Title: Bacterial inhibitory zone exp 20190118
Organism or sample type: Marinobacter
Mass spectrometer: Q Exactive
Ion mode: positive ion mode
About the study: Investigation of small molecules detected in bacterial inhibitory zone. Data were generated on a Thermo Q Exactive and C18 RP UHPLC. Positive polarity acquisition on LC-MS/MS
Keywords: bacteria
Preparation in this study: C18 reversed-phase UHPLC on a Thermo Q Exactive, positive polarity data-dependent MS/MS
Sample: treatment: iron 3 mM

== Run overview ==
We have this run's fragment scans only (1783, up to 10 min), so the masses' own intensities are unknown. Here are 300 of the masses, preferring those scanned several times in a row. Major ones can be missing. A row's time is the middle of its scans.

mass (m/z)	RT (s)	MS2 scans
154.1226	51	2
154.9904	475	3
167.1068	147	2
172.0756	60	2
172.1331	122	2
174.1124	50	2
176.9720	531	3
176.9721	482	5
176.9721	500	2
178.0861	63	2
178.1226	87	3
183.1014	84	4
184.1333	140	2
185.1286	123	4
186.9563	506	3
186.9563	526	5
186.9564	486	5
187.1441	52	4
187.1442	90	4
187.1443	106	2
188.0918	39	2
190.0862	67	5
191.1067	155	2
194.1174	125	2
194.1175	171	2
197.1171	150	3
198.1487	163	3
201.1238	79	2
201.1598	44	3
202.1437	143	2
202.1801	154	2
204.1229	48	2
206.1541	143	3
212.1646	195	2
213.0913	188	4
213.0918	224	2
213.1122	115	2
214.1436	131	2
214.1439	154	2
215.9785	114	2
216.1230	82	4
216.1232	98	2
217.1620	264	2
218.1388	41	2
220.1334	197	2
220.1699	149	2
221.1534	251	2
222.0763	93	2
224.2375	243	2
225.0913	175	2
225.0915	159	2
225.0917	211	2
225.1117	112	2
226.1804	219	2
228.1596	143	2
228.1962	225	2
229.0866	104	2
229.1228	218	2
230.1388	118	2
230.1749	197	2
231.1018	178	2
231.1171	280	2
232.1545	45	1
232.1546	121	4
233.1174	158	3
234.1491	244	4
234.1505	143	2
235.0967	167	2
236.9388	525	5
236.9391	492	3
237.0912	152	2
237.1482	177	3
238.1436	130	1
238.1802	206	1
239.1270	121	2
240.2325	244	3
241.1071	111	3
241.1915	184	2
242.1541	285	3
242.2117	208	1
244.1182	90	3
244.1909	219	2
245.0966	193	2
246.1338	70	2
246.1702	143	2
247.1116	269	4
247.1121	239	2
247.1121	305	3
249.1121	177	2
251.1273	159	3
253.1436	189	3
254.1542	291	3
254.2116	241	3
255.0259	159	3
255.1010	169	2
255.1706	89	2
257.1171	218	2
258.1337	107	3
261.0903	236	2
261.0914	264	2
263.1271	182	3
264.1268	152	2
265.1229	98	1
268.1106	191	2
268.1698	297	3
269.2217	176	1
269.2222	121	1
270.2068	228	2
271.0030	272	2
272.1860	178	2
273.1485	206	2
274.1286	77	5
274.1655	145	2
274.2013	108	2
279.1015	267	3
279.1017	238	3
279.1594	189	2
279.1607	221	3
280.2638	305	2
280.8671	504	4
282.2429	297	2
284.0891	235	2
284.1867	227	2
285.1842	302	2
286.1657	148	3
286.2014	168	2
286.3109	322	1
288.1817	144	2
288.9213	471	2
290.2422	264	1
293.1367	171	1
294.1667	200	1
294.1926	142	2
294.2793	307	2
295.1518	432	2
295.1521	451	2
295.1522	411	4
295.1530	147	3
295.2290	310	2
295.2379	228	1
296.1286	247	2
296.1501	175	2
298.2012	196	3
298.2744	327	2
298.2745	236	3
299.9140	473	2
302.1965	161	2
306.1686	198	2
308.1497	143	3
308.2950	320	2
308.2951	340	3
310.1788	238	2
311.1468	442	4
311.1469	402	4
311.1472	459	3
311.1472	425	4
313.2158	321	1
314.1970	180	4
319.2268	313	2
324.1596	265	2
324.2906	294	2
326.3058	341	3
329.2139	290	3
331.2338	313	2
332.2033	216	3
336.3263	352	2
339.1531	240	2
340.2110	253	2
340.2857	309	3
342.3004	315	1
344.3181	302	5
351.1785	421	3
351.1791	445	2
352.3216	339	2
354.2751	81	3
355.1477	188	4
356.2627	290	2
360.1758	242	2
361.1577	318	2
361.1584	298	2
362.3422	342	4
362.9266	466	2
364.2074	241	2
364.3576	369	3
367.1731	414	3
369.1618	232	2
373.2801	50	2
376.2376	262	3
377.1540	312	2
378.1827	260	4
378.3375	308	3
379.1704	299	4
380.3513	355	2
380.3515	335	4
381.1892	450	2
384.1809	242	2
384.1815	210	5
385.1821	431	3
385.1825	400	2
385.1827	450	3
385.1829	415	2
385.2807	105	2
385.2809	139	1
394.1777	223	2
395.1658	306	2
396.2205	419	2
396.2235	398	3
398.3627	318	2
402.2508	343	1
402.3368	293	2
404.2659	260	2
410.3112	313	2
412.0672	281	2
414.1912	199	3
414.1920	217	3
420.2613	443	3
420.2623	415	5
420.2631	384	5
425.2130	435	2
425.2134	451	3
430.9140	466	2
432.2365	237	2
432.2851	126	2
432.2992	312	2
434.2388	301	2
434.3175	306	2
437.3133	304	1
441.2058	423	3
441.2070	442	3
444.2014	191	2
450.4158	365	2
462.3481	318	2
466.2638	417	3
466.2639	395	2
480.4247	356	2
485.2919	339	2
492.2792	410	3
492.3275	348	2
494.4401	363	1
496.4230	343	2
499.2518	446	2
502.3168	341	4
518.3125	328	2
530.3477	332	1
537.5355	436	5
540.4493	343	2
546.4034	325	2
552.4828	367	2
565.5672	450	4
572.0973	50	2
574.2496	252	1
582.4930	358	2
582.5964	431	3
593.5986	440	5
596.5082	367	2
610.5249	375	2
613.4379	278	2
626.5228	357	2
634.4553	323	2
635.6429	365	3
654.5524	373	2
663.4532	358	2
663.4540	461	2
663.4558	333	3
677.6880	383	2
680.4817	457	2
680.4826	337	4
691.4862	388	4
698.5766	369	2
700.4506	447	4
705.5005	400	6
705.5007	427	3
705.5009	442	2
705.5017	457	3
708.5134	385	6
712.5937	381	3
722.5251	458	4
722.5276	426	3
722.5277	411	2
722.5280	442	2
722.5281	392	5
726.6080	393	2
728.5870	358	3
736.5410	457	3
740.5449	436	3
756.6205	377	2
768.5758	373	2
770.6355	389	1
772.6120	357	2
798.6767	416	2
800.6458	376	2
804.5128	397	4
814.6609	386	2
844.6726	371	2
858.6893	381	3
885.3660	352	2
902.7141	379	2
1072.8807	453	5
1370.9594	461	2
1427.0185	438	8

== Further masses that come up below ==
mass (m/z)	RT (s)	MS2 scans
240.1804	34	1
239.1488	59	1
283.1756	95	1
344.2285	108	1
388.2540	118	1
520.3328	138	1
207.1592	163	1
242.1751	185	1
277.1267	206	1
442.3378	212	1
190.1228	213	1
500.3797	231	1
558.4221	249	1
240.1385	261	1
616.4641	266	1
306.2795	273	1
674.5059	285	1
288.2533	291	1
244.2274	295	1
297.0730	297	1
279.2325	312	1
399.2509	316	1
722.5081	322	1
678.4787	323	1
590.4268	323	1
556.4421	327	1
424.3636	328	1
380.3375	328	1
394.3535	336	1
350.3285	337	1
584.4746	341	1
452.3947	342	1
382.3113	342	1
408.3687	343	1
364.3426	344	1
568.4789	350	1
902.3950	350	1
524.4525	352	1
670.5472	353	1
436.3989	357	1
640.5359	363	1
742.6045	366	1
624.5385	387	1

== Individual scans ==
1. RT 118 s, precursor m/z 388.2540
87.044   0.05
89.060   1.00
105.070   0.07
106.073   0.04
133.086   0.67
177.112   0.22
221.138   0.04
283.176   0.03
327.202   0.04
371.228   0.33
[M+NH4]+ of C16H34O9: Octaethylene glycol, OCCOCCOCCOCCOCCOCCOCCOCCO. Likely class: Organooxygen compounds.
Structure candidates for C16H34O9 [M+NH4]+, most likely first:
  Octaethylene glycol, OCCOCCOCCOCCOCCOCCOCCOCCO: 0.91
  none of these: 0.09
Peak formulas, by exact mass:
  87.044 C4H7O2+
  89.060 C4H9O2+ from *CCOCCO
  105.070 C8H9+
  133.086 C6H13O3+ from *CCOCCOCCO
  177.112 C8H17O4+ from *CCOCCOCCOCCO
  371.228 C16H35O9+ (loss of NH3)

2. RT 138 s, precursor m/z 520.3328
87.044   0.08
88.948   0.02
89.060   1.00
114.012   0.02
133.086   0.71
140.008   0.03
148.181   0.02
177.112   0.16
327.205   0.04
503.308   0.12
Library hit: undecaethylene glycol; C22H46O12; [M+NH4]+; OCCOCCOCCOCCOCCOCCOCCOCCOCCOCCOCCO. Belongs to Organic oxygen compounds / Organooxygen compounds.
Peak formulas, by exact mass:
  87.044 C4H7O2+
  89.060 C4H9O2+ from *CCOCCO
  133.086 C6H13O3+ from *CCOCCOCCO
  177.112 C8H17O4+ from *CCOCCOCCOCCO
  503.308 C22H47O12+ (loss of NH3)

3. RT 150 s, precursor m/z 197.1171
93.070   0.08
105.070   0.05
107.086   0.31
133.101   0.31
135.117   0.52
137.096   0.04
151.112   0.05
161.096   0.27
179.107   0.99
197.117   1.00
Level 2: Loliolide | C11H16O3 | [M+H]+ | CC1(C)CC(O)CC2(C)OC(=O)C=C12. Compound class: Benzofurans.
Peak formulas, by exact mass:
  93.070 C7H9+ (loss of C4H8O3)
  105.070 C8H9+ (loss of C3H8O3)
  107.086 C8H11+ (loss of C3H6O3)
  133.101 C10H13+ (loss of CH2O2 + H2O)
  135.117 C10H15+ (loss of CH2O3)
  137.096 C9H13O+ (loss of C2H4O2)
  151.112 C10H15O+ (loss of CH2O2)
  161.096 C11H13O+ (loss of 2 H2O)
  179.107 C11H15O2+ (loss of H2O)
  197.117 C11H17O3+ precursor

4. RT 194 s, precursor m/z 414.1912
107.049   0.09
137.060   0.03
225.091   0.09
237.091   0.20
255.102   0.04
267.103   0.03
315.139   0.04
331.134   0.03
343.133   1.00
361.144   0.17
[M+NH4]+ of C23H24O6; a weak lead is OCc1cc(CO)c(O)c(Cc2cc(Cc3cccc(CO)c3O)ccc2O)c1 or something close to it. Likely class: Benzene and substituted derivatives.
Peak formulas, by exact mass:
  107.049 C7H7O+
  225.091 C15H13O2+ (loss of C8H15NO4)
  237.091 C16H13O2+ (loss of C7H15NO4)
  343.133 C23H19O3+
  361.144 C23H21O4+ (loss of 2 H2O + NH3)

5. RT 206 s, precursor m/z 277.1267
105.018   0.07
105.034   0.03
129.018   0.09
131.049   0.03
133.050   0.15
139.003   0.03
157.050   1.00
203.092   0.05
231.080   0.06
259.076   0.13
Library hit: Triethyl citrate; C12H20O7; [M+H]+; CCOC(=O)CC(O)(CC(=O)OCC)C(=O)OCC. Class: Organic acids and derivatives > Carboxylic acids and derivatives.
Peak formulas, by exact mass:
  105.018 C3H5O4+ (loss of C9H16O3)
  129.018 C5H5O4+ (loss of C7H16O3)
  133.050 C5H9O4+ (loss of C7H12O3)
  157.050 C7H9O4+ (loss of C5H12O3)
  203.092 C9H15O5+ (loss of C3H6O2)

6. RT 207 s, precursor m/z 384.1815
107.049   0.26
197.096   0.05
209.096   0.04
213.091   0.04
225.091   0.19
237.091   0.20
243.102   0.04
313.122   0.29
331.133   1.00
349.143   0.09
[M+NH4]+ of C22H22O5; a weak lead is 2,6-bis[[2-hydroxy-3-(hydroxymethyl)phenyl]methyl]phenol, OCc1cccc(Cc2cccc(Cc3cccc(CO)c3O)c2O)c1O or something close to it.
Structure candidates for C22H22O5 [M+NH4]+, most likely first:
  2,6-bis[[2-hydroxy-3-(hydroxymethyl)phenyl]methyl]phenol, OCc1cccc(Cc2cccc(Cc3cccc(CO)c3O)c2O)c1O: 0.41
  2,4-bis[[4-hydroxy-3-(hydroxymethyl)phenyl]methyl]phenol, OCc1cc(Cc2ccc(O)c(Cc3ccc(O)c(CO)c3)c2)ccc1O: 0.09
  none of these: 0.50
Peak formulas, by exact mass:
  107.049 C7H7O+
  197.096 C14H13O+ (loss of C8H13NO4)
  213.091 C14H13O2+ (loss of C8H13NO3)
  225.091 C15H13O2+ (loss of C7H13NO3)
  237.091 C16H13O2+ (loss of C6H13NO3)
  243.102 C15H15O3+ (loss of C7H11NO2)
  313.122 C22H17O2+
  331.133 C22H19O3+ (loss of 2 H2O + NH3)
  349.143 C22H21O4+ (loss of H2O + NH3)

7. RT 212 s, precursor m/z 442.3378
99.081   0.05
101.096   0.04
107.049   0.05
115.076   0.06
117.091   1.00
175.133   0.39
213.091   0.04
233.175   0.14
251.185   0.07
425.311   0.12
[M+NH4]+ of C21H44O8, probably PPG (7), CC(O)COC(C)COC(C)COC(C)COC(C)COC(C)COC(C)CO. Likely class: Organooxygen compounds.
Structure candidates for C21H44O8 [M+NH4]+, most likely first:
  PPG (7), CC(O)COC(C)COC(C)COC(C)COC(C)COC(C)COC(C)CO: 0.75
  CC(O)COCC(C)OCC(C)OCC(C)OCC(C)OCC(C)OCC(C)O: 0.04
  none of these: 0.21
Peak formulas, by exact mass:
  99.081 C6H11O+
  101.096 C6H13O+
  107.049 C7H7O+
  115.076 C6H11O2+
  117.091 C6H13O2+
  175.133 C9H19O3+
  233.175 C12H25O4+
  251.185 C12H27O5+ (loss of C9H21NO3)
  425.311 C21H45O8+ (loss of NH3)

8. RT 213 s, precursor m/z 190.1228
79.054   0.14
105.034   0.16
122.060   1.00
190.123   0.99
Tentatively N-cyclopentylbenzamide, O=C(NC1CCCC1)c1ccccc1 (C12H15NO, [M+H]+). Likely class: Benzene and substituted derivatives.
Structure candidates for C12H15NO [M+H]+, most likely first:
  N-cyclopentylbenzamide, O=C(NC1CCCC1)c1ccccc1: 0.66
  none of these: 0.34
Peak formulas, by exact mass:
  79.054 C6H7+ (loss of C6H9NO)
  105.034 C7H5O+ (loss of C5H11N)
  122.060 C7H8NO+ (loss of C5H8)
  190.123 C12H16NO+ precursor

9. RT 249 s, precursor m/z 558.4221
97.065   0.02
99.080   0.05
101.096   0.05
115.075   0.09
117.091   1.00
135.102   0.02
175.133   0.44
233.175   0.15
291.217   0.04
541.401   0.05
Tentatively PPG (9), CC(O)COC(C)COC(C)COC(C)COC(C)COC(C)COC(C)COC(C)COC(C)CO (C27H56O10, [M+NH4]+). Likely class: Organooxygen compounds.
Structure candidates for C27H56O10 [M+NH4]+, most likely first:
  PPG (9), CC(O)COC(C)COC(C)COC(C)COC(C)COC(C)COC(C)COC(C)COC(C)CO: 0.67
  none of these: 0.33
Peak formulas, by exact mass:
  99.080 C6H11O+
  101.096 C6H13O+
  115.075 C6H11O2+
  117.091 C6H13O2+
  175.133 C9H19O3+
  233.175 C12H25O4+

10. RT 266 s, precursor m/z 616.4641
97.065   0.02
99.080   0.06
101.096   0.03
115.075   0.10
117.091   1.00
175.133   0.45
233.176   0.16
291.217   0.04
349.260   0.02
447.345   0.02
PPG (10), CC(O)COC(C)COC(C)COC(C)COC(C)COC(C)COC(C)COC(C)COC(C)COC(C)CO or a close isomer (C30H62O11, [M+NH4]+). Likely class: Organooxygen compounds.
Structure candidates for C30H62O11 [M+NH4]+, most likely first:
  PPG (10), CC(O)COC(C)COC(C)COC(C)COC(C)COC(C)COC(C)COC(C)COC(C)COC(C)CO: 0.48
  CC(O)COC(C)COC(C)COC(C)COC(C)COCC(C)OCC(C)OCC(C)OCC(C)OCC(C)O: 0.10
  none of these: 0.42
Peak formulas, by exact mass:
  99.080 C6H11O+
  115.075 C6H11O2+
  117.091 C6H13O2+
  175.133 C9H19O3+
  233.176 C12H25O4+

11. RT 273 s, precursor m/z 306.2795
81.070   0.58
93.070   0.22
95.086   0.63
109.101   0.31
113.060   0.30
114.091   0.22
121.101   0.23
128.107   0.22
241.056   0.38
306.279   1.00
Likely the lipid FA 20:3 amide (C20H35NO, [M+H]+).
Peak formulas, by exact mass:
  81.070 C6H9+
  93.070 C7H9+
  95.086 C7H11+
  109.101 C8H13+ (loss of C12H23NO)
  114.091 C6H12NO+ (loss of C14H24)
  121.101 C9H13+ (loss of C11H23NO)
  128.107 C7H14NO+ (loss of C13H22)
  306.279 C20H36NO+ precursor

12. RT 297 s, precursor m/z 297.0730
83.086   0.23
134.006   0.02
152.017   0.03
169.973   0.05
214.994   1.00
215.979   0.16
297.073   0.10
Tentatively N-cyclohexyl-1,3-benzothiazole-2-sulfonamide, O=S(=O)(NC1CCCCC1)c1nc2ccccc2s1 (C13H16N2O2S2, [M+H]+). Likely class: Benzothiazoles.
Structure candidates for C13H16N2O2S2 [M+H]+, most likely first:
  N-cyclohexyl-1,3-benzothiazole-2-sulfonamide, O=S(=O)(NC1CCCCC1)c1nc2ccccc2s1: 0.58
  none of these: 0.42
Peak formulas, by exact mass:
  83.086 C6H11+
  169.973 C6H4NOS2+ (loss of C7H13NO)
  214.994 C7H7N2O2S2+ (loss of C6H10)
  297.073 C13H17N2O2S2+ precursor

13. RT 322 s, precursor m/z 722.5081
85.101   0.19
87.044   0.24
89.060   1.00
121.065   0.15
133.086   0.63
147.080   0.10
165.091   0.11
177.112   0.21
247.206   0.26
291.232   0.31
[M+NH4]+ of C37H68O12; a weak lead is CCCCCCCCCc1ccc(OCCOCCOCCOCCOCCOCCOCCOCCOCCOCCOCCO)cc1 or something close to it. Likely class: Phenol ethers.
Structure candidates for C37H68O12 [M+NH4]+, most likely first:
  CCCCCCCCCc1ccc(OCCOCCOCCOCCOCCOCCOCCOCCOCCOCCOCCO)cc1: 0.34
  CCCCCCC(C)(C)c1ccc(OCCOCCOCCOCCOCCOCCOCCOCCOCCOCCOCCO)cc1: 0.09
  CCC(C)CCC(CC)c1ccc(OCCOCCOCCOCCOCCOCCOCCOCCOCCOCCOCCO)cc1: 0.04
  none of these: 0.53
Peak formulas, by exact mass:
  85.101 C6H13+
  87.044 C4H7O2+
  89.060 C4H9O2+
  121.065 C8H9O+
  133.086 C6H13O3+
  147.080 C10H11O+
  165.091 C10H13O2+
  177.112 C8H17O4+
  247.206 C17H27O+
  291.232 C19H31O2+

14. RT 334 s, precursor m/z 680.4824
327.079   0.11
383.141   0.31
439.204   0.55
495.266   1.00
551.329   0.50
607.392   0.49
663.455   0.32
Tris(2,4-di-tert-butylphenyl)phosphate, CC(C)(C)c1ccc(OP(=O)(Oc2ccc(C(C)(C)C)cc2C(C)(C)C)Oc2ccc(C(C)(C)C)cc2C(C)(C)C)c(C(C)(C)C)c1 or a close isomer (C42H63O4P, [M+NH4]+). Likely class: Organic phosphoric acids and derivatives.
Structure candidates for C42H63O4P [M+NH4]+, most likely first:
  Tris(2,4-di-tert-butylphenyl)phosphate, CC(C)(C)c1ccc(OP(=O)(Oc2ccc(C(C)(C)C)cc2C(C)(C)C)Oc2ccc(C(C)(C)C)cc2C(C)(C)C)c(C(C)(C)C)c1: 0.50
  none of these: 0.50
Peak formulas, by exact mass:
  383.141 C22H24O4P+
  439.204 C26H32O4P+
  495.266 C30H40O4P+ (loss of C12H27N)
  551.329 C34H48O4P+ (loss of C8H19N)
  607.392 C38H56O4P+ (loss of C4H11N)
  663.455 C42H64O4P+ (loss of NH3)

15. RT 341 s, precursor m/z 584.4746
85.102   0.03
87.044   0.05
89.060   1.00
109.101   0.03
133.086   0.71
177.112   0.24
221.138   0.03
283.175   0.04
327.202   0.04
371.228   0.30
[M+NH4]+ of C30H62O9; a weak lead is CCCCCCCCCCCCCCOCCOCCOCCOCCOCCOCCOCCOCCO or something close to it. Likely class: Organooxygen compounds.
Peak formulas, by exact mass:
  87.044 C4H7O2+
  89.060 C4H9O2+
  133.086 C6H13O3+
  177.112 C8H17O4+
  371.228 C16H35O9+

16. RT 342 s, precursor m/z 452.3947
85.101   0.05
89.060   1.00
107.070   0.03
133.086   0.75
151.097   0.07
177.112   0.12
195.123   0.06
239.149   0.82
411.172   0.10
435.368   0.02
[M+NH4]+ of C24H50O6; probably CCCCCCCCCCCCCCOCCOCCOCCOCCOCCO or a near isomer. Likely class: Organooxygen compounds.
Peak formulas, by exact mass:
  85.101 C6H13+
  151.097 C6H15O4+
  195.123 C8H19O5+
  239.149 C10H23O6+

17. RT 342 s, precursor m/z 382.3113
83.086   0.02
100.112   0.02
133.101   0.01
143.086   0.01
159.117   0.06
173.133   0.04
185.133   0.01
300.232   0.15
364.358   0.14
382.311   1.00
[M+H]+ of C26H39NO; a weak lead is CC(C)c1ccc2c(c1)CCC1C(C)(C(=O)NC3CCCCC3)CCCC21C or something close to it. Likely class: Prenol lipids.
Structure candidates for C26H39NO [M+H]+, most likely first:
  CC(C)c1ccc2c(c1)CCC1C(C)(C(=O)NC3CCCCC3)CCCC21C: 0.37
  C=C1CC23CCC4C(C)(C(=O)NC5CCCCC5)CCCC4(C)C2=CCC1C3: 0.12
  none of these: 0.51
Peak formulas, by exact mass:
  83.086 C6H11+
  100.112 C6H14N+
  133.101 C10H13+
  143.086 C11H11+
  159.117 C12H15+
  173.133 C13H17+
  185.133 C14H17+ (loss of C12H23NO)
  300.232 C20H30NO+ (loss of C6H10)
  382.311 C26H40NO+ precursor

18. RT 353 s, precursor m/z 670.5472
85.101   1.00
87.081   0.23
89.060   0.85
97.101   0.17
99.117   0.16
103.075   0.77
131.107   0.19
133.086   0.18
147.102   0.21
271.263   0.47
[M+NH4]+ of C35H72O10; a weak lead is CCCCCCCCCCCCOCC(C)OCC(C)OCC(C)OCC(C)OCC(C)OCCOCCOCCOCCO or something close to it. Likely class: Organooxygen compounds.
Peak formulas, by exact mass:
  85.101 C6H13+
  87.081 C5H11O+
  97.101 C7H13+
  99.117 C7H15+
  103.075 C5H11O2+
  131.107 C7H15O2+
  147.102 C7H15O3+
  271.263 C17H35O2+

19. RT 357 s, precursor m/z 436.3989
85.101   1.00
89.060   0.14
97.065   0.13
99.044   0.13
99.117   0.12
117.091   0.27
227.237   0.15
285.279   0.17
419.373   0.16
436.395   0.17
[M+NH4]+ of C24H50O5; a weak lead is 2-[2-[2-(2-hexadecoxyethoxy)ethoxy]ethoxy]ethanol, CCCCCCCCCCCCCCCCOCCOCCOCCOCCO or something close to it. Likely class: Organooxygen compounds.
Structure candidates for C24H50O5 [M+NH4]+, most likely first:
  2-[2-[2-(2-hexadecoxyethoxy)ethoxy]ethoxy]ethanol, CCCCCCCCCCCCCCCCOCCOCCOCCOCCO: 0.43
  CCCCCCCCCCCCOCC(C)OCC(C)OCC(C)OCC(C)O: 0.08
  CCCCCCCCCCCCCCCOCC(C)OCCOCCOCCO (in silico): 0.03
  none of these: 0.46
Peak formulas, by exact mass:
  85.101 C6H13+
  97.065 C6H9O+
  99.044 C5H7O2+
  99.117 C7H15+
  117.091 C6H13O2+
  227.237 C15H31O+
  419.373 C24H51O5+ (loss of NH3)
  436.395 C24H54NO5+ precursor

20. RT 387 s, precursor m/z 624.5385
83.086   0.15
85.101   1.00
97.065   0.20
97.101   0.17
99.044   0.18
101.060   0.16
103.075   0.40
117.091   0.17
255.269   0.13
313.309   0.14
[M+NH4]+ of C34H70O8; a weak lead is CCCCCCCCCCCCCCCOCC(C)OCC(C)OCC(C)OCC(C)OCC(C)OCCOCCO or something close to it. Likely class: Organooxygen compounds.
Peak formulas, by exact mass:
  83.086 C6H11+
  85.101 C6H13+
  97.065 C6H9O+
  97.101 C7H13+
  99.044 C5H7O2+
  101.060 C5H9O2+
  103.075 C5H11O2+
  117.091 C6H13O2+
  255.269 C17H35O+
  313.309 C20H41O2+

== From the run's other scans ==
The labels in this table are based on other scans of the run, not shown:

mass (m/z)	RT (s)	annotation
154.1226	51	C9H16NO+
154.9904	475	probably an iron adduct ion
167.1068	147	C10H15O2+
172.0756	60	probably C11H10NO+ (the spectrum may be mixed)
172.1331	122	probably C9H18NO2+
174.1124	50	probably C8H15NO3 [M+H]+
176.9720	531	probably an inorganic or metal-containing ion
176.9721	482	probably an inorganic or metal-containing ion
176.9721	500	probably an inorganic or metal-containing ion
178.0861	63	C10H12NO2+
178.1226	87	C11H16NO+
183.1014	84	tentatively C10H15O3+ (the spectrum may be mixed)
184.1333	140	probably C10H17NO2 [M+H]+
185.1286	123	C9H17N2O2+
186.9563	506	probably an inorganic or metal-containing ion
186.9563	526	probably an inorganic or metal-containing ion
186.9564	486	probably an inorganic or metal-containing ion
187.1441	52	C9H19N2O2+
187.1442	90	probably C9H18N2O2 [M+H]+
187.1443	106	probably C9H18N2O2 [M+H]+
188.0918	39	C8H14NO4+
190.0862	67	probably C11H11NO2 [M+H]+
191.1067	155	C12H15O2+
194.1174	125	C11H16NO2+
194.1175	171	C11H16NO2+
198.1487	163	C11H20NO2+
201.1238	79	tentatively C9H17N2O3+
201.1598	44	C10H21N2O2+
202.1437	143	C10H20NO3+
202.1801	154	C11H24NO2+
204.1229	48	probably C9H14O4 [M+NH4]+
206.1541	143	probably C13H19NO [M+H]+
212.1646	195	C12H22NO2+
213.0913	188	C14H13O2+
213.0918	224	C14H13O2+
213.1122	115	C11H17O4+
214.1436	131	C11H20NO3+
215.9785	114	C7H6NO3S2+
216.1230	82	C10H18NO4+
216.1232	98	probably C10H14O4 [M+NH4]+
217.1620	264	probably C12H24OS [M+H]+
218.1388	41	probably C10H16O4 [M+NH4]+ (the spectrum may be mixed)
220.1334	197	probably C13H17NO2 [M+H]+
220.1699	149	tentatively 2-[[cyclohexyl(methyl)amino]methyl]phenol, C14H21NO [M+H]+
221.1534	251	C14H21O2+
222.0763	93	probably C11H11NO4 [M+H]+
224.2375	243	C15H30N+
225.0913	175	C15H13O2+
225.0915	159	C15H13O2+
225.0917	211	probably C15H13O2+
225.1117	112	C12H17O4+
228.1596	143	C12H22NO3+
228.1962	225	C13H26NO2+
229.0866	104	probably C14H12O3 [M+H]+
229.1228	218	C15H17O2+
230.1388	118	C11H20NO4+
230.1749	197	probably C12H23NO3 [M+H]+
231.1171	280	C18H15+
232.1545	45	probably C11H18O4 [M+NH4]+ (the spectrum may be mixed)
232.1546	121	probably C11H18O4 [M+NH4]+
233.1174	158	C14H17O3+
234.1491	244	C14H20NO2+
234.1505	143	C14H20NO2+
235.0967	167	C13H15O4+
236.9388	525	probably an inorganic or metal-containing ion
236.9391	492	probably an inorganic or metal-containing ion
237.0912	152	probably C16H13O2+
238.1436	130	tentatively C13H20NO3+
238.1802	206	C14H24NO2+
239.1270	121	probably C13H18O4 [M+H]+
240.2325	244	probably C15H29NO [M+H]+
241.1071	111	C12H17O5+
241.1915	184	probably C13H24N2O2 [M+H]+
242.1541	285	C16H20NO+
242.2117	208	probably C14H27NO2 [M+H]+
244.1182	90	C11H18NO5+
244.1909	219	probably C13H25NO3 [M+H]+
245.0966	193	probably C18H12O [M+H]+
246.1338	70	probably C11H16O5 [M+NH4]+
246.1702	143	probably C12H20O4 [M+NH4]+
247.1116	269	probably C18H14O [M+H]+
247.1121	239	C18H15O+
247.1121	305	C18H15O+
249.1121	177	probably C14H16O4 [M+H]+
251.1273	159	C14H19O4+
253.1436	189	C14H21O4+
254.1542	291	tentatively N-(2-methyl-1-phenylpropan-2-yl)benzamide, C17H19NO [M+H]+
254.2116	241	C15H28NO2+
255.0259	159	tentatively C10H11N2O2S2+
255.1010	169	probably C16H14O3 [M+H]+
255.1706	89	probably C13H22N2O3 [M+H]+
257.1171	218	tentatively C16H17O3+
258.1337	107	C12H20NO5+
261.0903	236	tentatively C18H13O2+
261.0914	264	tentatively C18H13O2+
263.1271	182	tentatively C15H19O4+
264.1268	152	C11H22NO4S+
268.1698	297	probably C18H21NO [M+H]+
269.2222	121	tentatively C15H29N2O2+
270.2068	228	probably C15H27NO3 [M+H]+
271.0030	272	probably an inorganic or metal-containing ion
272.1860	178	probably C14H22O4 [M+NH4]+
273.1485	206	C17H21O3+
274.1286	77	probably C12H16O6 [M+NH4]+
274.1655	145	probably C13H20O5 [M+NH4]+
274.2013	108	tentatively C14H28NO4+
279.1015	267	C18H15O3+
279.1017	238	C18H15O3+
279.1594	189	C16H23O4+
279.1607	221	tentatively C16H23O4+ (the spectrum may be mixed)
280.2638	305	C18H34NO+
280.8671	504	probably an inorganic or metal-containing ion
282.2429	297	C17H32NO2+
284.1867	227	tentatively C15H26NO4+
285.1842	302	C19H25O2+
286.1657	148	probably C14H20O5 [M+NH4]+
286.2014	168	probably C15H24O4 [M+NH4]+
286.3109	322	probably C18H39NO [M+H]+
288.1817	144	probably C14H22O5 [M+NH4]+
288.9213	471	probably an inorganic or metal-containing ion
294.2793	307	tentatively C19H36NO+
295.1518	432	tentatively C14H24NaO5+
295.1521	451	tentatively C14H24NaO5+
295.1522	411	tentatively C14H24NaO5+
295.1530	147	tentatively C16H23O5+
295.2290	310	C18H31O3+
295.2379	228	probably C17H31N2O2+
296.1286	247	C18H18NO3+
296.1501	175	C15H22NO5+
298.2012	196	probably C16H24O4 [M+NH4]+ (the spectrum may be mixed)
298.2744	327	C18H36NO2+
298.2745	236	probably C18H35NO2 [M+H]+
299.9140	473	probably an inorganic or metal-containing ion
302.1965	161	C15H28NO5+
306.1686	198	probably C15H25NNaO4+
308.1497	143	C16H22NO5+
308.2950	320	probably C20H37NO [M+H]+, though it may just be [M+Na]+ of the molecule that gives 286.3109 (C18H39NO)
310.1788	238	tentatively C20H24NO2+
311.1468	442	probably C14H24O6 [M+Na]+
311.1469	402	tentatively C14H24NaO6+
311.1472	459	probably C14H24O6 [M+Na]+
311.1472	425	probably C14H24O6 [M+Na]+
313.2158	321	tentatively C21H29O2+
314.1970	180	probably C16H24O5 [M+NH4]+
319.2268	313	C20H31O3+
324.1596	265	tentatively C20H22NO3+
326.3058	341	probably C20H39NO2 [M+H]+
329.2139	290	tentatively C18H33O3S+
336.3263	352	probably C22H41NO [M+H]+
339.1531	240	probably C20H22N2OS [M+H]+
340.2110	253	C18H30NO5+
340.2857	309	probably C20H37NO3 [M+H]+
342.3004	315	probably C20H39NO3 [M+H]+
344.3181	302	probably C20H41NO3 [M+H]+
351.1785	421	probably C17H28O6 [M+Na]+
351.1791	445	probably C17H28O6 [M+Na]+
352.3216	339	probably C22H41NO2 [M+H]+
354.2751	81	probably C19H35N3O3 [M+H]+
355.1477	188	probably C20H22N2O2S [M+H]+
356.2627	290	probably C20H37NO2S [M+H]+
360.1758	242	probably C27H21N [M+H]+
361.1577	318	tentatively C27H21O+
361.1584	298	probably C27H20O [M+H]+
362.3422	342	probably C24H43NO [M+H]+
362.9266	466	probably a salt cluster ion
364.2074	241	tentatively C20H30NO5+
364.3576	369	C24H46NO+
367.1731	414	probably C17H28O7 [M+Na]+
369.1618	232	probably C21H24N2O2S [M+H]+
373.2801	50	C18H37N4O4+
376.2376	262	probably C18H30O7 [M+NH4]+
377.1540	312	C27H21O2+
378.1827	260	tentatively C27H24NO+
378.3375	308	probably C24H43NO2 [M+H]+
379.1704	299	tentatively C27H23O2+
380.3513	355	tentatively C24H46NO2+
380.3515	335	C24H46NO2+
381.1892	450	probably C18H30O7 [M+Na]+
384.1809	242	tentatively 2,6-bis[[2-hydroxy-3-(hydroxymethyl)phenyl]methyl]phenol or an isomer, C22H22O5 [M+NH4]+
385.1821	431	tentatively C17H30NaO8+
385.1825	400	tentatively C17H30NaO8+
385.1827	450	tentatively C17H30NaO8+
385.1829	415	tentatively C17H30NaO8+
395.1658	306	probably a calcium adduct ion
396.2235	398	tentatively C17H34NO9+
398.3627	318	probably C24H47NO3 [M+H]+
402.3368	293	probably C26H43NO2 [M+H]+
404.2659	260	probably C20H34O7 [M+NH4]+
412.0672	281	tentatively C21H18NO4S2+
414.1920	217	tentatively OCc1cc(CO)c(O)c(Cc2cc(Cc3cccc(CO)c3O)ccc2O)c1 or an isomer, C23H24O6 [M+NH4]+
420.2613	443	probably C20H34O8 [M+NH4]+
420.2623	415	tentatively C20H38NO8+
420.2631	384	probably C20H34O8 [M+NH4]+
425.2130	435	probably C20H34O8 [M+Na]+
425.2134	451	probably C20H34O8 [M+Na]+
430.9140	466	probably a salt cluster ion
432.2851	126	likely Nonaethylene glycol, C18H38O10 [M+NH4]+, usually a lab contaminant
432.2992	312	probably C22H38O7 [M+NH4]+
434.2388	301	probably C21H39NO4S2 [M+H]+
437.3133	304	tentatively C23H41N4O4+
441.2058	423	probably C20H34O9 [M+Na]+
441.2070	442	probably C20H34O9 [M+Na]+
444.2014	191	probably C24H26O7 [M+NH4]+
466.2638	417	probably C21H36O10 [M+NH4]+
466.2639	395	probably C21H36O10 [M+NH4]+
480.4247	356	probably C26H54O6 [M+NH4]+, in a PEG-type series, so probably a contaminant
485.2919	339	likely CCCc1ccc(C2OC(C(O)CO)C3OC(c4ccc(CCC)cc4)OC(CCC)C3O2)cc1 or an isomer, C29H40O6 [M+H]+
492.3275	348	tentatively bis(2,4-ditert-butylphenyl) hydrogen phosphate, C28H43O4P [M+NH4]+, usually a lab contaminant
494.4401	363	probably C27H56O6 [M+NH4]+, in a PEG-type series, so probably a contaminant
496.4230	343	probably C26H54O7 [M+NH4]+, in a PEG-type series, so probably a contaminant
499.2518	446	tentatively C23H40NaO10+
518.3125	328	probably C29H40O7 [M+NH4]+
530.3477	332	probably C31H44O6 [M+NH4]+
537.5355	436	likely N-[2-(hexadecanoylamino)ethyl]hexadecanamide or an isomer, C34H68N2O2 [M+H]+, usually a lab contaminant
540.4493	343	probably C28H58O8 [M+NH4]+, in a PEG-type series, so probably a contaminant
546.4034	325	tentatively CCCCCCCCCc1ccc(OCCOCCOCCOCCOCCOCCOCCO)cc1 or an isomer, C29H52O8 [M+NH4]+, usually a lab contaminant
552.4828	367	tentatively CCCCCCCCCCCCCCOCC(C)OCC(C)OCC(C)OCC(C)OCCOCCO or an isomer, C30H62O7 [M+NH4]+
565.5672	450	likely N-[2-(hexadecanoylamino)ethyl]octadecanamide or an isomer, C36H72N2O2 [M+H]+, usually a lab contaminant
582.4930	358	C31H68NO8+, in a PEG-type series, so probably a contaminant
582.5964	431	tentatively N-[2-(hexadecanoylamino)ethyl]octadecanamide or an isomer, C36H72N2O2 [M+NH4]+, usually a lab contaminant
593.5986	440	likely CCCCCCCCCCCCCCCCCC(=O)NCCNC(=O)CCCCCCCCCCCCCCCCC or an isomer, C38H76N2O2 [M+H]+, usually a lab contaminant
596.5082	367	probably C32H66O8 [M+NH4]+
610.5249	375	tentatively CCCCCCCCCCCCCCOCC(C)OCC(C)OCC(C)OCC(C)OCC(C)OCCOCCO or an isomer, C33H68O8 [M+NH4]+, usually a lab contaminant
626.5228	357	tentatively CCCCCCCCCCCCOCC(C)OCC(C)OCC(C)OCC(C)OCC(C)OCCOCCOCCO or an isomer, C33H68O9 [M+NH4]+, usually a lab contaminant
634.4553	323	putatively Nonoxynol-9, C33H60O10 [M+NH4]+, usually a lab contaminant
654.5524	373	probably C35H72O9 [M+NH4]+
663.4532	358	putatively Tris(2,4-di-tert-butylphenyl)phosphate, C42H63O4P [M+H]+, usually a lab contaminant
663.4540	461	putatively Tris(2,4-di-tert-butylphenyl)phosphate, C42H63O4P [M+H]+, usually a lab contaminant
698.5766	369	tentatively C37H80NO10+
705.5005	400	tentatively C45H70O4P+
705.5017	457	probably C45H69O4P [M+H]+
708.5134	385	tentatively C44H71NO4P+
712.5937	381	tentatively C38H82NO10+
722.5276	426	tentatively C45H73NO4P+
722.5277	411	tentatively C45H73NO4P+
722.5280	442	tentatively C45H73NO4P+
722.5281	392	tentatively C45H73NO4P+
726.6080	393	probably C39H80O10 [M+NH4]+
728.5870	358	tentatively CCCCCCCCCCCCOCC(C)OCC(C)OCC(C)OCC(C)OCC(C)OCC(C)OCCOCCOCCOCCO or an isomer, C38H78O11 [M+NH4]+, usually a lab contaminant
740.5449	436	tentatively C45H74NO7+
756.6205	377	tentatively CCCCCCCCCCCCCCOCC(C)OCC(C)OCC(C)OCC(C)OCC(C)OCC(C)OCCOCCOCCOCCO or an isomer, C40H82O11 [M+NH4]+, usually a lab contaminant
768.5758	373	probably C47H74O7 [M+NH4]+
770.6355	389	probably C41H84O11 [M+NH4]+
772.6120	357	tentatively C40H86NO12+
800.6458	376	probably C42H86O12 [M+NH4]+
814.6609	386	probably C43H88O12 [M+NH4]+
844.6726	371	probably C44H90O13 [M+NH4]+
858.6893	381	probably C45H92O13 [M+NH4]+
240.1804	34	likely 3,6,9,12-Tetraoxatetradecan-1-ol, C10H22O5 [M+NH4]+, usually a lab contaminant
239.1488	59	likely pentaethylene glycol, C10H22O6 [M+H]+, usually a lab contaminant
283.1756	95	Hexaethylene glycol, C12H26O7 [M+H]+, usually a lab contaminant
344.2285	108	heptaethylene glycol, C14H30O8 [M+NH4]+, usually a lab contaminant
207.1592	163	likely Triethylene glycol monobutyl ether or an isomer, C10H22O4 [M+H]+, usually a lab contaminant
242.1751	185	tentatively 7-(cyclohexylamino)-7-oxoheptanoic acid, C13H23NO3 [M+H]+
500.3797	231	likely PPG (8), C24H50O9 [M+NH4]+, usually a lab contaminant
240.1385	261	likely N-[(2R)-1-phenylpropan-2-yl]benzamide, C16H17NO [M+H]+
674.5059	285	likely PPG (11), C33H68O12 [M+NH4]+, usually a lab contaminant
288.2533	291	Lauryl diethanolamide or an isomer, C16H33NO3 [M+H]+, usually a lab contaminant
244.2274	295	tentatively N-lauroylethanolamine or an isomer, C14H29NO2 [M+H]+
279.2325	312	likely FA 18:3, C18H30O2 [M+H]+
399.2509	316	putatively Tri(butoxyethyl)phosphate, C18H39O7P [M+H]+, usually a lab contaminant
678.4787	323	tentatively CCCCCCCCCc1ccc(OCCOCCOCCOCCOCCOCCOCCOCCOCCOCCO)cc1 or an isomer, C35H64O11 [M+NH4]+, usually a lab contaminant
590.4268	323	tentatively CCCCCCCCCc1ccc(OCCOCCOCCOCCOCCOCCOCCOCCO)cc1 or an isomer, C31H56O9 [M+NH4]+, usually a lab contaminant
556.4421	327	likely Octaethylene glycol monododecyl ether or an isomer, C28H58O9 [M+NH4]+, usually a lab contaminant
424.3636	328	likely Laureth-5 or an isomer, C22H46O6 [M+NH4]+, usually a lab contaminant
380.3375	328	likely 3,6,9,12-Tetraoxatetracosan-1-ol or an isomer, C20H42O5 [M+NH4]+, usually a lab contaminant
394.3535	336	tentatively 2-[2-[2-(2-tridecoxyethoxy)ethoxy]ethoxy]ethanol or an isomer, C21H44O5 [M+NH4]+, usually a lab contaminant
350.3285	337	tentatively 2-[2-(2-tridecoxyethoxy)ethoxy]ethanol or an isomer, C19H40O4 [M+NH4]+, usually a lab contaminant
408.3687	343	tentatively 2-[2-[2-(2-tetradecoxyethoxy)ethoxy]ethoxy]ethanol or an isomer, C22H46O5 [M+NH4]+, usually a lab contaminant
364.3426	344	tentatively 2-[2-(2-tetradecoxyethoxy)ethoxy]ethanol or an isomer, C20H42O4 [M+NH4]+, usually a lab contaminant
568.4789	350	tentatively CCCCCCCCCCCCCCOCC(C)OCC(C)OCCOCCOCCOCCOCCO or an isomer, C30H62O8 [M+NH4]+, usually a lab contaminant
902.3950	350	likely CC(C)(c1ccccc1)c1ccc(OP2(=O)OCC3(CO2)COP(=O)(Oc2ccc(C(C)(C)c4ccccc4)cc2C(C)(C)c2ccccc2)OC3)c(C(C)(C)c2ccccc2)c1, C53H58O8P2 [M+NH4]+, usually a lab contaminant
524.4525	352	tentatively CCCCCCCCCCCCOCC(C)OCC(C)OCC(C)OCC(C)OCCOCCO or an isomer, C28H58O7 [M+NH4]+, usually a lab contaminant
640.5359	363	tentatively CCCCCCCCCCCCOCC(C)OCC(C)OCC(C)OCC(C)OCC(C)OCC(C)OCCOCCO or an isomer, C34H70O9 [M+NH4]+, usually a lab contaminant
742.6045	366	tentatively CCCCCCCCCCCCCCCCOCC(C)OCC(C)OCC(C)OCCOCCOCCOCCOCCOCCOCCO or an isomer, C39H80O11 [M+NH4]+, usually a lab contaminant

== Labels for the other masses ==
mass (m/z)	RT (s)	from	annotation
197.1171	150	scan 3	putatively Loliolide, C11H16O3 [M+H]+
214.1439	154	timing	probably [M+NH4]+ of the molecule that gives 197.1171 (putatively Loliolide)
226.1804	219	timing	probably [M+H-H2O]+ of the molecule that gives 244.1909 (C13H25NO3)
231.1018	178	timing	probably [M+H-H2O]+ of the molecule that gives 249.1121 (C14H16O4)
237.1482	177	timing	probably [M+H-H2O]+ of the molecule that gives 272.1860 (C14H22O4)
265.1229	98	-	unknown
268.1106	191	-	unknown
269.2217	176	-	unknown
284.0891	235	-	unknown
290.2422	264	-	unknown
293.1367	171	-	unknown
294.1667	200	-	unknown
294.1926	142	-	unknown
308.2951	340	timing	probably [M+H-H2O]+ of the molecule that gives 326.3058 (C20H39NO2)
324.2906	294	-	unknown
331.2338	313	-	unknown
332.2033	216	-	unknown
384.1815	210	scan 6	tentatively 2,6-bis[[2-hydroxy-3-(hydroxymethyl)phenyl]methyl]phenol or an isomer, C22H22O5 [M+NH4]+
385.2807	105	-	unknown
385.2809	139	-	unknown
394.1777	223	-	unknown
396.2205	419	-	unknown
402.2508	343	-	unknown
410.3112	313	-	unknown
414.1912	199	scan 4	tentatively OCc1cc(CO)c(O)c(Cc2cc(Cc3cccc(CO)c3O)ccc2O)c1 or an isomer, C23H24O6 [M+NH4]+
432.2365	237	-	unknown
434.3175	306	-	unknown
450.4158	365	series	probably a PEG-type polymer or detergent, one of a series 44.026 Da apart in neutral mass
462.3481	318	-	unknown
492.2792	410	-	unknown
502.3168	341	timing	probably [M+NH4]+ of the molecule that gives 485.2919 (C29H40O6)
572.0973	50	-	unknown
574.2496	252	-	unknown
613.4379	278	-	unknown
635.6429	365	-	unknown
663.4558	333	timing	probably [M+H]+ of the molecule that gives 680.4826 (Tris(2,4-di-tert-butylphenyl)phosphate or an isomer), usually a lab contaminant
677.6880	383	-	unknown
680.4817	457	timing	probably [M+NH4]+ of the molecule that gives 663.4540 (putatively Tris(2,4-di-tert-butylphenyl)phosphate), usually a lab contaminant
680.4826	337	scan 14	Tris(2,4-di-tert-butylphenyl)phosphate or an isomer, C42H63O4P [M+NH4]+, usually a lab contaminant
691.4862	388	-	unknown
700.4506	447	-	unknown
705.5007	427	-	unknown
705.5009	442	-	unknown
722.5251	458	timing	probably [M+NH4]+ of the molecule that gives 705.5017 (C45H69O4P)
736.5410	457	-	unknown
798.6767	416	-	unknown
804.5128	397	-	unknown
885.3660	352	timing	probably [M+H]+ of the molecule that gives 902.3950 (C53H58O8P2), usually a lab contaminant
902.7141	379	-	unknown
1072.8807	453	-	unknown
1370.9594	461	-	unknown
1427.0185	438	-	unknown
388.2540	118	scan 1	Octaethylene glycol, C16H34O9 [M+NH4]+, usually a lab contaminant
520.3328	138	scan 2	putatively undecaethylene glycol, C22H46O12 [M+NH4]+, usually a lab contaminant
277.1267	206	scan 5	putatively Triethyl citrate, C12H20O7 [M+H]+, usually a lab contaminant
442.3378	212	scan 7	likely PPG (7), C21H44O8 [M+NH4]+, usually a lab contaminant
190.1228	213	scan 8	tentatively N-cyclopentylbenzamide, C12H15NO [M+H]+
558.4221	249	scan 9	tentatively PPG (9), C27H56O10 [M+NH4]+, usually a lab contaminant
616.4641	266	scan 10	PPG (10) or an isomer, C30H62O11 [M+NH4]+, usually a lab contaminant
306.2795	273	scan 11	likely FA 20:3 amide, C20H35NO [M+H]+
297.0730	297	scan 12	tentatively N-cyclohexyl-1,3-benzothiazole-2-sulfonamide, C13H16N2O2S2 [M+H]+, usually a lab contaminant
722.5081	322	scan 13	tentatively CCCCCCCCCc1ccc(OCCOCCOCCOCCOCCOCCOCCOCCOCCOCCOCCO)cc1 or an isomer, C37H68O12 [M+NH4]+, usually a lab contaminant
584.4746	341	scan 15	tentatively CCCCCCCCCCCCCCOCCOCCOCCOCCOCCOCCOCCOCCO or an isomer, C30H62O9 [M+NH4]+, usually a lab contaminant
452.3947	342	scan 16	likely CCCCCCCCCCCCCCOCCOCCOCCOCCOCCO or an isomer, C24H50O6 [M+NH4]+, usually a lab contaminant
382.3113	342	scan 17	tentatively CC(C)c1ccc2c(c1)CCC1C(C)(C(=O)NC3CCCCC3)CCCC21C or an isomer, C26H39NO [M+H]+
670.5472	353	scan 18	tentatively CCCCCCCCCCCCOCC(C)OCC(C)OCC(C)OCC(C)OCC(C)OCCOCCOCCOCCO or an isomer, C35H72O10 [M+NH4]+, usually a lab contaminant
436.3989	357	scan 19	tentatively 2-[2-[2-(2-hexadecoxyethoxy)ethoxy]ethoxy]ethanol or an isomer, C24H50O5 [M+NH4]+, usually a lab contaminant
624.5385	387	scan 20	tentatively CCCCCCCCCCCCCCCOCC(C)OCC(C)OCC(C)OCC(C)OCC(C)OCCOCCO or an isomer, C34H70O8 [M+NH4]+, usually a lab contaminant

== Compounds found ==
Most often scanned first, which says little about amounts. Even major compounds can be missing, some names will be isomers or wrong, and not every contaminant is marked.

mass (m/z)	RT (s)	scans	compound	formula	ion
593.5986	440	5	likely CCCCCCCCCCCCCCCCCC(=O)NCCNC(=O)CCCCCCCCCCCCCCCCC or an isomer, usually a lab contaminant	C38H76N2O2	[M+H]+
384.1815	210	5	tentatively 2,6-bis[[2-hydroxy-3-(hydroxymethyl)phenyl]methyl]phenol or an isomer	C22H22O5	[M+NH4]+
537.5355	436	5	likely N-[2-(hexadecanoylamino)ethyl]hexadecanamide or an isomer, usually a lab contaminant	C34H68N2O2	[M+H]+
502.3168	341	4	likely CCCc1ccc(C2OC(C(O)CO)C3OC(c4ccc(CCC)cc4)OC(CCC)C3O2)cc1 or an isomer	C29H40O6	probably [M+NH4]+
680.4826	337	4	Tris(2,4-di-tert-butylphenyl)phosphate or an isomer, usually a lab contaminant	C42H63O4P	[M+NH4]+
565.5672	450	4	likely N-[2-(hexadecanoylamino)ethyl]octadecanamide or an isomer, usually a lab contaminant	C36H72N2O2	[M+H]+
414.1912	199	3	tentatively OCc1cc(CO)c(O)c(Cc2cc(Cc3cccc(CO)c3O)ccc2O)c1 or an isomer	C23H24O6	[M+NH4]+
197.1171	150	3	putatively Loliolide	C11H16O3	[M+H]+
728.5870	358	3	tentatively CCCCCCCCCCCCOCC(C)OCC(C)OCC(C)OCC(C)OCC(C)OCC(C)OCCOCCOCCOCCO or an isomer, usually a lab contaminant	C38H78O11	[M+NH4]+
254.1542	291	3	tentatively N-(2-methyl-1-phenylpropan-2-yl)benzamide	C17H19NO	[M+H]+
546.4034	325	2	tentatively CCCCCCCCCc1ccc(OCCOCCOCCOCCOCCOCCOCCO)cc1 or an isomer, usually a lab contaminant	C29H52O8	[M+NH4]+
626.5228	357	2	tentatively CCCCCCCCCCCCOCC(C)OCC(C)OCC(C)OCC(C)OCC(C)OCCOCCOCCO or an isomer, usually a lab contaminant	C33H68O9	[M+NH4]+
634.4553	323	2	putatively Nonoxynol-9, usually a lab contaminant	C33H60O10	[M+NH4]+
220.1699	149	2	tentatively 2-[[cyclohexyl(methyl)amino]methyl]phenol	C14H21NO	[M+H]+
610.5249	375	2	tentatively CCCCCCCCCCCCCCOCC(C)OCC(C)OCC(C)OCC(C)OCC(C)OCCOCCO or an isomer, usually a lab contaminant	C33H68O8	[M+NH4]+
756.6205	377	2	tentatively CCCCCCCCCCCCCCOCC(C)OCC(C)OCC(C)OCC(C)OCC(C)OCC(C)OCCOCCOCCOCCO or an isomer, usually a lab contaminant	C40H82O11	[M+NH4]+
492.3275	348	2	tentatively bis(2,4-ditert-butylphenyl) hydrogen phosphate, usually a lab contaminant	C28H43O4P	[M+NH4]+
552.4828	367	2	tentatively CCCCCCCCCCCCCCOCC(C)OCC(C)OCC(C)OCC(C)OCCOCCO or an isomer	C30H62O7	[M+NH4]+
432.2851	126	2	likely Nonaethylene glycol, usually a lab contaminant	C18H38O10	[M+NH4]+
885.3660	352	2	likely CC(C)(c1ccccc1)c1ccc(OP2(=O)OCC3(CO2)COP(=O)(Oc2ccc(C(C)(C)c4ccccc4)cc2C(C)(C)c2ccccc2)OC3)c(C(C)(C)c2ccccc2)c1, usually a lab contaminant	C53H58O8P2	probably [M+H]+
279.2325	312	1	likely FA 18:3	C18H30O2	[M+H]+
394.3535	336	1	tentatively 2-[2-[2-(2-tridecoxyethoxy)ethoxy]ethoxy]ethanol or an isomer, usually a lab contaminant	C21H44O5	[M+NH4]+
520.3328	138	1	putatively undecaethylene glycol, usually a lab contaminant	C22H46O12	[M+NH4]+
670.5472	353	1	tentatively CCCCCCCCCCCCOCC(C)OCC(C)OCC(C)OCC(C)OCC(C)OCCOCCOCCOCCO or an isomer, usually a lab contaminant	C35H72O10	[M+NH4]+
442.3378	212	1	likely PPG (7), usually a lab contaminant	C21H44O8	[M+NH4]+
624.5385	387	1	tentatively CCCCCCCCCCCCCCCOCC(C)OCC(C)OCC(C)OCC(C)OCC(C)OCCOCCO or an isomer, usually a lab contaminant	C34H70O8	[M+NH4]+
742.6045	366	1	tentatively CCCCCCCCCCCCCCCCOCC(C)OCC(C)OCC(C)OCCOCCOCCOCCOCCOCCOCCO or an isomer, usually a lab contaminant	C39H80O11	[M+NH4]+
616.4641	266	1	PPG (10) or an isomer, usually a lab contaminant	C30H62O11	[M+NH4]+
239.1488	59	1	likely pentaethylene glycol, usually a lab contaminant	C10H22O6	[M+H]+
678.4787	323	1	tentatively CCCCCCCCCc1ccc(OCCOCCOCCOCCOCCOCCOCCOCCOCCOCCO)cc1 or an isomer, usually a lab contaminant	C35H64O11	[M+NH4]+
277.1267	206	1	putatively Triethyl citrate, usually a lab contaminant	C12H20O7	[M+H]+
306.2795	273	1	likely FA 20:3 amide	C20H35NO	[M+H]+
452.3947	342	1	likely CCCCCCCCCCCCCCOCCOCCOCCOCCOCCO or an isomer, usually a lab contaminant	C24H50O6	[M+NH4]+
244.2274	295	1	tentatively N-lauroylethanolamine or an isomer	C14H29NO2	[M+H]+
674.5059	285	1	likely PPG (11), usually a lab contaminant	C33H68O12	[M+NH4]+
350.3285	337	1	tentatively 2-[2-(2-tridecoxyethoxy)ethoxy]ethanol or an isomer, usually a lab contaminant	C19H40O4	[M+NH4]+
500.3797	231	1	likely PPG (8), usually a lab contaminant	C24H50O9	[M+NH4]+
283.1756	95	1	Hexaethylene glycol, usually a lab contaminant	C12H26O7	[M+H]+
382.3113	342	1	tentatively CC(C)c1ccc2c(c1)CCC1C(C)(C(=O)NC3CCCCC3)CCCC21C or an isomer	C26H39NO	[M+H]+
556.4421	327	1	likely Octaethylene glycol monododecyl ether or an isomer, usually a lab contaminant	C28H58O9	[M+NH4]+
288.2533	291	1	Lauryl diethanolamide or an isomer, usually a lab contaminant	C16H33NO3	[M+H]+
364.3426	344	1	tentatively 2-[2-(2-tetradecoxyethoxy)ethoxy]ethanol or an isomer, usually a lab contaminant	C20H42O4	[M+NH4]+
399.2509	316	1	putatively Tri(butoxyethyl)phosphate, usually a lab contaminant	C18H39O7P	[M+H]+
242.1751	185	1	tentatively 7-(cyclohexylamino)-7-oxoheptanoic acid	C13H23NO3	[M+H]+
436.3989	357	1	tentatively 2-[2-[2-(2-hexadecoxyethoxy)ethoxy]ethoxy]ethanol or an isomer, usually a lab contaminant	C24H50O5	[M+NH4]+
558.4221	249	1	tentatively PPG (9), usually a lab contaminant	C27H56O10	[M+NH4]+
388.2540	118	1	Octaethylene glycol, usually a lab contaminant	C16H34O9	[M+NH4]+
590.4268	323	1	tentatively CCCCCCCCCc1ccc(OCCOCCOCCOCCOCCOCCOCCOCCO)cc1 or an isomer, usually a lab contaminant	C31H56O9	[M+NH4]+
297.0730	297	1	tentatively N-cyclohexyl-1,3-benzothiazole-2-sulfonamide, usually a lab contaminant	C13H16N2O2S2	[M+H]+
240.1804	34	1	likely 3,6,9,12-Tetraoxatetradecan-1-ol, usually a lab contaminant	C10H22O5	[M+NH4]+
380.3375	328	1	likely 3,6,9,12-Tetraoxatetracosan-1-ol or an isomer, usually a lab contaminant	C20H42O5	[M+NH4]+
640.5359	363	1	tentatively CCCCCCCCCCCCOCC(C)OCC(C)OCC(C)OCC(C)OCC(C)OCC(C)OCCOCCO or an isomer, usually a lab contaminant	C34H70O9	[M+NH4]+
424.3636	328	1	likely Laureth-5 or an isomer, usually a lab contaminant	C22H46O6	[M+NH4]+
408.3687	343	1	tentatively 2-[2-[2-(2-tetradecoxyethoxy)ethoxy]ethoxy]ethanol or an isomer, usually a lab contaminant	C22H46O5	[M+NH4]+
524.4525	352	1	tentatively CCCCCCCCCCCCOCC(C)OCC(C)OCC(C)OCC(C)OCCOCCO or an isomer, usually a lab contaminant	C28H58O7	[M+NH4]+
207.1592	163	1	likely Triethylene glycol monobutyl ether or an isomer, usually a lab contaminant	C10H22O4	[M+H]+
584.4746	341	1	tentatively CCCCCCCCCCCCCCOCCOCCOCCOCCOCCOCCOCCOCCO or an isomer, usually a lab contaminant	C30H62O9	[M+NH4]+
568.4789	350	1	tentatively CCCCCCCCCCCCCCOCC(C)OCC(C)OCCOCCOCCOCCOCCO or an isomer, usually a lab contaminant	C30H62O8	[M+NH4]+
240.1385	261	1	likely N-[(2R)-1-phenylpropan-2-yl]benzamide	C16H17NO	[M+H]+
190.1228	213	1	tentatively N-cyclopentylbenzamide	C12H15NO	[M+H]+
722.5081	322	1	tentatively CCCCCCCCCc1ccc(OCCOCCOCCOCCOCCOCCOCCOCCOCCOCCOCCO)cc1 or an isomer, usually a lab contaminant	C37H68O12	[M+NH4]+
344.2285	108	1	heptaethylene glycol, usually a lab contaminant	C14H30O8	[M+NH4]+